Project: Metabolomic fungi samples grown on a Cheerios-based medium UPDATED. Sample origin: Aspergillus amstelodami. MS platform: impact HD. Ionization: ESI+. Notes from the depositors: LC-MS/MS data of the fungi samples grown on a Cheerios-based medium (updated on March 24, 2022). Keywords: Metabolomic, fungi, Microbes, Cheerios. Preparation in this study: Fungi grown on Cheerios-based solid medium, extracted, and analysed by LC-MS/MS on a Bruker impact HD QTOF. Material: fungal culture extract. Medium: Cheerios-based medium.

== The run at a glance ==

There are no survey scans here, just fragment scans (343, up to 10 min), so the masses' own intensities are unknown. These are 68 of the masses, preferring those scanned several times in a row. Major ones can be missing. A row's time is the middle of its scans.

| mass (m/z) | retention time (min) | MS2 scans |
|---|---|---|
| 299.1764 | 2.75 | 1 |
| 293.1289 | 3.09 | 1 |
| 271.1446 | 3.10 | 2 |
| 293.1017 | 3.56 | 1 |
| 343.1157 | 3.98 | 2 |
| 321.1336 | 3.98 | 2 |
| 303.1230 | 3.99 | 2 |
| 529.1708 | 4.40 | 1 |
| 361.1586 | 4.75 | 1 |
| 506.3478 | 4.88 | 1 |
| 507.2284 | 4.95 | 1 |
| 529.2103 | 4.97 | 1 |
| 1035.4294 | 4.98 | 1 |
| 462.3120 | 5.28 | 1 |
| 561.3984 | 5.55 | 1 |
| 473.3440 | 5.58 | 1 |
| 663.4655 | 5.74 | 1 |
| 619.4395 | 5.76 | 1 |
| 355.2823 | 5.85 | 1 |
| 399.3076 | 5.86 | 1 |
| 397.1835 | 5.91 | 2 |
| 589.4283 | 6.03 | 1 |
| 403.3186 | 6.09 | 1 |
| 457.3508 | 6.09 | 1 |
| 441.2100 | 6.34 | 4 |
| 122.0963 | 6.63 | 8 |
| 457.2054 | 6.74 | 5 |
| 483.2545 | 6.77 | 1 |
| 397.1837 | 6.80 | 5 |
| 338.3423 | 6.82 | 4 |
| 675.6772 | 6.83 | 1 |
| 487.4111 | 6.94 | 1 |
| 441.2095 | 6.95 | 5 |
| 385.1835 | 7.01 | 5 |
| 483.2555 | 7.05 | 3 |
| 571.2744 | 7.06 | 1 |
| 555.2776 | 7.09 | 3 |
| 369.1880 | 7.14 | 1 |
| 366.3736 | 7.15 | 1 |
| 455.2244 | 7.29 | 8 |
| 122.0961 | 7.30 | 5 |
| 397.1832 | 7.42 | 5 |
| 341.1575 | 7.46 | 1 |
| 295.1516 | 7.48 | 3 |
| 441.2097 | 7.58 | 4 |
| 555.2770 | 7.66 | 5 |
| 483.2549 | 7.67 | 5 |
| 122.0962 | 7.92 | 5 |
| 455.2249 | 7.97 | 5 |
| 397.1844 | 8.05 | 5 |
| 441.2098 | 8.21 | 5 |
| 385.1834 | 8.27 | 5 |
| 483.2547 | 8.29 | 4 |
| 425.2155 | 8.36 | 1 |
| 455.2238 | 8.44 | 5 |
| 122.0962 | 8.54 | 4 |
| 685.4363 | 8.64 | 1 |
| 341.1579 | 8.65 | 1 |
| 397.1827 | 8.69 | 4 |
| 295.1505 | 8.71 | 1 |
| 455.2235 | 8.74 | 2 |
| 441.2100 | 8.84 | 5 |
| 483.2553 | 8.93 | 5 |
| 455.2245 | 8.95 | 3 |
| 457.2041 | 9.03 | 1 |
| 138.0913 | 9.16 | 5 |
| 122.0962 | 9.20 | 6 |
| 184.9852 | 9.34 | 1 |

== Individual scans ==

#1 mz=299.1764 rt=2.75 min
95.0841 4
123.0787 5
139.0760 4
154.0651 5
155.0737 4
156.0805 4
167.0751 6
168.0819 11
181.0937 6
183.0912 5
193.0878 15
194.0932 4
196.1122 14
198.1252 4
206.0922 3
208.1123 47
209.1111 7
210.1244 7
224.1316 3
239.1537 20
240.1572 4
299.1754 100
Assigned product ions: 239.1537 C16H19N2+, 208.1123 C15H14N+. [M+H]+ of C18H22N2O2. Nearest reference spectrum Roquefortine A, CC(=O)OC1C(C)CN(C)C2Cc3c[nH]c4cccc(c34)C12; the fit is partial, so an isomer is as likely.

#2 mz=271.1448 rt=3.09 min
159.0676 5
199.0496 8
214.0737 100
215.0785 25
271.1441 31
[M+H]+ of Quinolactacin A (C16H18N2O2); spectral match. CCC(C)C1NC(=O)c2c1n(C)c1ccccc1c2=O

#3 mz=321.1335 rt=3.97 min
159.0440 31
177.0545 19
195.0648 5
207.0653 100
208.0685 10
[M+H]+ of mycophenolic acid (C17H20O6); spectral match. COc1c(C)c2c(c(O)c1CC=C(C)CCC(=O)O)C(=O)OC2

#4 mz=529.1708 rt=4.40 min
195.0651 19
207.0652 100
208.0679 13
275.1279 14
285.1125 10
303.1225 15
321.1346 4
Fragment formulas: 321.1346 C17H21O6+, 303.1225 C17H19O5+, 285.1125 C17H17O4+, 275.1279 C16H19O4+, 207.0652 C11H11O4+, 195.0651 C10H11O4+. [M+H]+ of C27H28O11; best candidate, uncertain: COc1c(C)c2c(c(O)c1CC=C(C)CCC(=O)OC1c3cc(O)cc(O)c3C(=O)OC1(C)O)C(=O)OC2.
Structure candidates for C27H28O11 [M+H]+, most likely first:
COc1c(C)c2c(c(O)c1CC=C(C)CCC(=O)OC1c3cc(O)cc(O)c3C(=O)OC1(C)O)C(=O)OC2 52%
COc1c(CC=C(C)CCC(=O)OC2c3cc(O)cc(O)c3C(=O)OC2(C)O)c(O)c(C)c2c1C(=O)OC2 (in silico) 4%
something else 44%

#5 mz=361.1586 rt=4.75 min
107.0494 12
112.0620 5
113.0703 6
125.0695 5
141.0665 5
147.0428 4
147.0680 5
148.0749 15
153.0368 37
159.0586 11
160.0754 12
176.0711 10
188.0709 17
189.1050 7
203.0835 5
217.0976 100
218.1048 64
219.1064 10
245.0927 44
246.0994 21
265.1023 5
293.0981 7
Fragments: 245.0927 C13H13N2O3+, 217.0976 C12H13N2O2+. Fusaperazine E, C19H24N2O3S, [M+H]+, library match (level 2). SMILES CSC1C(=O)N(C)C(=Cc2ccc(OCC=C(C)C)cc2)C(=O)N1C

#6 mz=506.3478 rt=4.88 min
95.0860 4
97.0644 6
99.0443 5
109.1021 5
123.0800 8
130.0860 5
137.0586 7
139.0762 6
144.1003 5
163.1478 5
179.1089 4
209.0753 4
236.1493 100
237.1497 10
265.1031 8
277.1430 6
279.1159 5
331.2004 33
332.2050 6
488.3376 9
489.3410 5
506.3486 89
Assigned ions: 488.3376 C29H46NO5+, 236.1493 C10H22NO5+. [M+H]+ of LDGTS 19:5, C29H47NO6 (rule-based lipid annotation).

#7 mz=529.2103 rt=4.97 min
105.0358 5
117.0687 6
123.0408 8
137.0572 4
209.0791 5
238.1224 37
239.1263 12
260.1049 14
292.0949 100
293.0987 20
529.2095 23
Peaks explained: 238.1224 C16H16NO+, 117.0687 C9H9+. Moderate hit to Asperphenamate, O=C(NC(COC(=O)C(Cc1ccccc1)NC(=O)c1ccccc1)Cc1ccccc1)c1ccccc1; C32H30N2O4 as [M+Na]+. The formula is firmer than the structure.

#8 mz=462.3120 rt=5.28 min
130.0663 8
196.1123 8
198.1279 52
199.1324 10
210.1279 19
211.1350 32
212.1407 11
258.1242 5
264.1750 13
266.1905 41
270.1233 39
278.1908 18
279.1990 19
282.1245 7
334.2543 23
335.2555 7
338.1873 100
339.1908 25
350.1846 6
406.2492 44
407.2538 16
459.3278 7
Neutral losses: C4H8 (butene) to 406.2492. Neutral formula C29H39N3O2 ([M+H]+); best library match echinulin, SMILES C=CC(C)(C)c1[nH]c2c(CC=C(C)C)cc(CC=C(C)C)cc2c1CC1NC(=O)C(C)NC1=O.

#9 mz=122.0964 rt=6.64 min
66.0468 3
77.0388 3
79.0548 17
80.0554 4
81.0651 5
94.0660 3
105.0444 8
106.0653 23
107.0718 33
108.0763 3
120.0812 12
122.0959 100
Fragments: 106.0653 C7H8N+, 94.0660 C6H8N+, 79.0548 C6H7+, 77.0388 C6H5+. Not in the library, but it fragments like 3,5-Dimethylpyridine (Cc1cncc(C)c1) offset by +14.0157 = +CH2. So [M+H]+ of C8H11N. Likely change: one more CH2 (methylated form or homolog). The scaffold is a hypothesis.

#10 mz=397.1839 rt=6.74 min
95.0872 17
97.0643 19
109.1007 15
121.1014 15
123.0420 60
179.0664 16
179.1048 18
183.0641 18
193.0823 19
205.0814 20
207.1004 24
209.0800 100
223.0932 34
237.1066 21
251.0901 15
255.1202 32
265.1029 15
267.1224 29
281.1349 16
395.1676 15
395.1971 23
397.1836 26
Ion C18H30NaO8+, likely [M+Na]+ of C18H30O8; structure open. A better scan would help confirm this.

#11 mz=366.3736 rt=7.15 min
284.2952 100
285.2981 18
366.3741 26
Tentatively N-cyclohexyloctadecanamide, CCCCCCCCCCCCCCCCCC(=O)NC1CCCCC1 or a related isomer (C24H47NO, [M+H]+). A better scan would help confirm this.

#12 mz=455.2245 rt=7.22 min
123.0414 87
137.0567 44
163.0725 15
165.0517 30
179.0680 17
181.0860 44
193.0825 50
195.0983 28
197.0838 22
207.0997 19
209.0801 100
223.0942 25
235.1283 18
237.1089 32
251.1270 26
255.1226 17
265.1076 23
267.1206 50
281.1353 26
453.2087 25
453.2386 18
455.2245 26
Ion C21H36NaO9+, likely [M+Na]+ of C21H36O9; structure open.

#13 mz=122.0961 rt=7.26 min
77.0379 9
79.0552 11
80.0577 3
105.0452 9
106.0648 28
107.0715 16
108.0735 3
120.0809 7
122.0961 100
Assigned product ions: 106.0648 C7H8N+, 79.0552 C6H7+, 77.0379 C6H5+. Ion C8H12N+, likely [M+H]+ of C8H11N; structure open.
Structure candidates for C8H11N [M+H]+, most likely first:
2,4,6-Trimethylpyridine, Cc1cc(C)nc(C)c1 38%
2,3,6-trimethylpyridine, Cc1ccc(C)c(C)n1 4%
something else 58%

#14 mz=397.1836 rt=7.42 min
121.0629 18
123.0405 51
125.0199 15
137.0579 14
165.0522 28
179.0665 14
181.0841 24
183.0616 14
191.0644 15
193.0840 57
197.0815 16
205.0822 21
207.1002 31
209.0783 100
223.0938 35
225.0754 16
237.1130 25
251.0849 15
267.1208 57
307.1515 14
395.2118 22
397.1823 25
Peaks explained: 225.0754 C11H13O5+, 205.0822 C10H14NaO3+, 125.0199 C4H6NaO3+. Ion C18H30NaO8+, likely [M+Na]+ of C18H30O8; structure open.

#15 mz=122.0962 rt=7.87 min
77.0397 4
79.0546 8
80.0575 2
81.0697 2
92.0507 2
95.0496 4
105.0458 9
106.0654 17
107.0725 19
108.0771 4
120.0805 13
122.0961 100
Assigned product ions: 106.0654 C7H8N+, 81.0697 C6H9+, 79.0546 C6H7+. Ion C8H12N+, likely [M+H]+ of C8H11N; structure open.
Structure candidates for C8H11N [M+H]+, most likely first:
2,4,6-Trimethylpyridine, Cc1cc(C)nc(C)c1 38%
2,3,6-trimethylpyridine, Cc1ccc(C)c(C)n1 4%
something else 58%

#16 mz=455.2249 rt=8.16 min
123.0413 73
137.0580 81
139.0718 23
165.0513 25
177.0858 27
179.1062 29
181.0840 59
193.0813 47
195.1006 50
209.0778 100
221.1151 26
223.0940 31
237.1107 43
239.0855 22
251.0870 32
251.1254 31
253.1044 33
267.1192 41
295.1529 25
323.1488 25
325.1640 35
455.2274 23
Ion C21H36NaO9+, likely [M+Na]+ of C21H36O9; structure open. A better scan would help confirm this.

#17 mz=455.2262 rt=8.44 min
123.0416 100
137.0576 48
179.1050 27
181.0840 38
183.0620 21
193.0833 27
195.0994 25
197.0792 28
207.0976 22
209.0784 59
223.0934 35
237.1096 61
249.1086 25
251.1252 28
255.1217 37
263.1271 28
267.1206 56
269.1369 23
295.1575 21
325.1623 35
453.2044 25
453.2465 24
Ion C21H36NaO9+, likely [M+Na]+ of C21H36O9; structure open. A better scan would help confirm this.

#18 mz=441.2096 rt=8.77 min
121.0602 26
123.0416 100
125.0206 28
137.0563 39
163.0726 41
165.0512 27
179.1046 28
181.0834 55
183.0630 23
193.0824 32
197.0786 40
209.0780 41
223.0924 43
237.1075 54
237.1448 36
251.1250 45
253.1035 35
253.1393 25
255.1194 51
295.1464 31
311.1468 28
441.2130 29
Ion C20H34NaO9+, likely [M+Na]+ of C20H34O9; structure open. A better scan would help confirm this.

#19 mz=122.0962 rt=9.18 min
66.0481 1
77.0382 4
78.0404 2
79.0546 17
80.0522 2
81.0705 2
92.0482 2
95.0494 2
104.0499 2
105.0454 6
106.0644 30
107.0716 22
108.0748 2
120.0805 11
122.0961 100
Fragment formulas: 106.0644 C7H8N+, 79.0546 C6H7+. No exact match. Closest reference: 3,5-Dimethylpyridine, Cc1cncc(C)c1 ([M+H]+ 108.0808), shifted by +14.0157 (+CH2). So [M+H]+ of C8H11N. Reads as one more CH2 (methylated form or homolog). The scaffold is a hypothesis.

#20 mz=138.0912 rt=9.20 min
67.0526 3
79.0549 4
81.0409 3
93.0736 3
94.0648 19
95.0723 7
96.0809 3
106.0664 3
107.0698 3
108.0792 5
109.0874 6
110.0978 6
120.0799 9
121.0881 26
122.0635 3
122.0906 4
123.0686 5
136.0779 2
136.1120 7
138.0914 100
Peaks explained: 120.0799 C8H10N+, 96.0809 C6H10N+, 94.0648 C6H8N+, 79.0549 C6H7+. Ion C8H12NO+, likely [M+H]+ of C8H11NO; structure open.

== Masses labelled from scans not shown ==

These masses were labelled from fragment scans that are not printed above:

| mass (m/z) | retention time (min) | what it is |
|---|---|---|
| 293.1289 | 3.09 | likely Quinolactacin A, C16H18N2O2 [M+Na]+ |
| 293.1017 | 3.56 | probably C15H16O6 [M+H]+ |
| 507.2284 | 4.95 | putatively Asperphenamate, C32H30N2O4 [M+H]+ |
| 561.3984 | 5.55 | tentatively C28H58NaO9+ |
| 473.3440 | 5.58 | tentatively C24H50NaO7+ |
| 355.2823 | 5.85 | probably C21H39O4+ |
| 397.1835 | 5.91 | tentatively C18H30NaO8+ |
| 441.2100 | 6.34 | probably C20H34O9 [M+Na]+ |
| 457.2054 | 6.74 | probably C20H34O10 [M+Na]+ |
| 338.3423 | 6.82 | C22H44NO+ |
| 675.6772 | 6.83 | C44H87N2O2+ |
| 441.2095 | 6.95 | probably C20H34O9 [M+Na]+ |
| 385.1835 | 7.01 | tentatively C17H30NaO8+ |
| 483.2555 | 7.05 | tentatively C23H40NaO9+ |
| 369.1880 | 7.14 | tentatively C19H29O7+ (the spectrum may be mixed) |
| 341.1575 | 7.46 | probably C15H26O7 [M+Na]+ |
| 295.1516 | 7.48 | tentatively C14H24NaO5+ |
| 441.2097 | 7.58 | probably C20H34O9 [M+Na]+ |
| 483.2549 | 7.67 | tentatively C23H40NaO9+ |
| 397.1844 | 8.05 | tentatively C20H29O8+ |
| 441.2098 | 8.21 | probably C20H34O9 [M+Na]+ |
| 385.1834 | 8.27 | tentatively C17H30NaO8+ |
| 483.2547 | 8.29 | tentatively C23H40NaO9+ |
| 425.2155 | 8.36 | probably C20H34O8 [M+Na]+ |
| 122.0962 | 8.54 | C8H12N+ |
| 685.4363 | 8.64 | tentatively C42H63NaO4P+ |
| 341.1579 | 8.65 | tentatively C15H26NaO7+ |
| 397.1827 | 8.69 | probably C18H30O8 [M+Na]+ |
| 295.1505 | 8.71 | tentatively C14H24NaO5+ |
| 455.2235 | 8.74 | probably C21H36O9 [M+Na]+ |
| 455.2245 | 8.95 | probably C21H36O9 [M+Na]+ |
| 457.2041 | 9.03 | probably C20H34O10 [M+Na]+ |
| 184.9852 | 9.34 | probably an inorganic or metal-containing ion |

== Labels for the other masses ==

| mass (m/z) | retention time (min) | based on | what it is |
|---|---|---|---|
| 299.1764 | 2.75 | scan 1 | tentatively Roquefortine A or an isomer, C18H22N2O2 [M+H]+ |
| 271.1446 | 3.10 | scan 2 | putatively Quinolactacin A, C16H18N2O2 [M+H]+ |
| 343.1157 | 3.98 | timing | probably [M+Na]+ of the molecule that gives 321.1336 (putatively mycophenolic acid) |
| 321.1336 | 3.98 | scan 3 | putatively mycophenolic acid, C17H20O6 [M+H]+ |
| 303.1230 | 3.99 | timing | probably [M+H-H2O]+ of the molecule that gives 321.1336 (putatively mycophenolic acid) |
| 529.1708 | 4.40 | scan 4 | tentatively COc1c(C)c2c(c(O)c1CC=C(C)CCC(=O)OC1c3cc(O)cc(O)c3C(=O)OC1(C)O)C(=O)OC2, C27H28O11 [M+H]+ |
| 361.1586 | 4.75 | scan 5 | putatively Fusaperazine E, C19H24N2O3S [M+H]+ |
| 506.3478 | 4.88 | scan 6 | LDGTS 19:5, C29H47NO6 [M+H]+ |
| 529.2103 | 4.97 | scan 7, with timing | probably [M+Na]+ of the molecule that gives 507.2284 (putatively Asperphenamate) |
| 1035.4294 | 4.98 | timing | probably [2M+Na]+ of the molecule that gives 507.2284 (putatively Asperphenamate) |
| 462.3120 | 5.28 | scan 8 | putatively echinulin, C29H39N3O2 [M+H]+ |
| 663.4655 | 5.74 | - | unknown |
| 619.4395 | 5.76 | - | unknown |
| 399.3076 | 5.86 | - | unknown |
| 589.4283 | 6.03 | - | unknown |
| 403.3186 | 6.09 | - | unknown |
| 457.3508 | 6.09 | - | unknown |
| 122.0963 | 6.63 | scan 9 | probably C8H11N [M+H]+ |
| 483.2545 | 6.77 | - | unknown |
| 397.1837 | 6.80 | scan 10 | probably C18H30O8 [M+Na]+ |
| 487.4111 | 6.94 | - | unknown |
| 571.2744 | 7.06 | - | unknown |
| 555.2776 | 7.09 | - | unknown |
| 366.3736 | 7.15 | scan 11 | tentatively N-cyclohexyloctadecanamide or an isomer, C24H47NO [M+H]+, usually a lab contaminant |
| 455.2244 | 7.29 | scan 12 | probably C21H36O9 [M+Na]+ |
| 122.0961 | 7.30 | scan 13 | probably C8H11N [M+H]+ |
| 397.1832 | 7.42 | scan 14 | probably C18H30O8 [M+Na]+ |
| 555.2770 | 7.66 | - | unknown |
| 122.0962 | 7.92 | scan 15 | probably C8H11N [M+H]+ |
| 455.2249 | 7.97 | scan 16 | probably C21H36O9 [M+Na]+ |
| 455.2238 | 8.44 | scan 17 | probably C21H36O9 [M+Na]+ |
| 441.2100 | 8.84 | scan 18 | probably C20H34O9 [M+Na]+ |
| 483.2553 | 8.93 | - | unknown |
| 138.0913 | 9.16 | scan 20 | probably C8H11NO [M+H]+ |
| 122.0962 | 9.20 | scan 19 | probably C8H11N [M+H]+ |

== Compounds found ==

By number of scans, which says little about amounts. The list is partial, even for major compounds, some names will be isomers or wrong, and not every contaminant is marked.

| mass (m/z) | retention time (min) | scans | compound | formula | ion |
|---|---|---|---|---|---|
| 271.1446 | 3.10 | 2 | putatively Quinolactacin A | C16H18N2O2 | [M+H]+ |
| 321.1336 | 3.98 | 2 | putatively mycophenolic acid | C17H20O6 | [M+H]+ |
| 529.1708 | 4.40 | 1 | tentatively COc1c(C)c2c(c(O)c1CC=C(C)CCC(=O)OC1c3cc(O)cc(O)c3C(=O)OC1(C)O)C(=O)OC2 | C27H28O11 | [M+H]+ |
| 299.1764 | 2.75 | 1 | tentatively Roquefortine A or an isomer | C18H22N2O2 | [M+H]+ |
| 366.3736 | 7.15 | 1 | tentatively N-cyclohexyloctadecanamide or an isomer, usually a lab contaminant | C24H47NO | [M+H]+ |
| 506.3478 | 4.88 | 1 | LDGTS 19:5 | C29H47NO6 | [M+H]+ |
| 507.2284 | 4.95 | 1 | putatively Asperphenamate | C32H30N2O4 | [M+H]+ |
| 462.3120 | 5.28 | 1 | putatively echinulin | C29H39N3O2 | [M+H]+ |
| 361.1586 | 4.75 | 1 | putatively Fusaperazine E | C19H24N2O3S | [M+H]+ |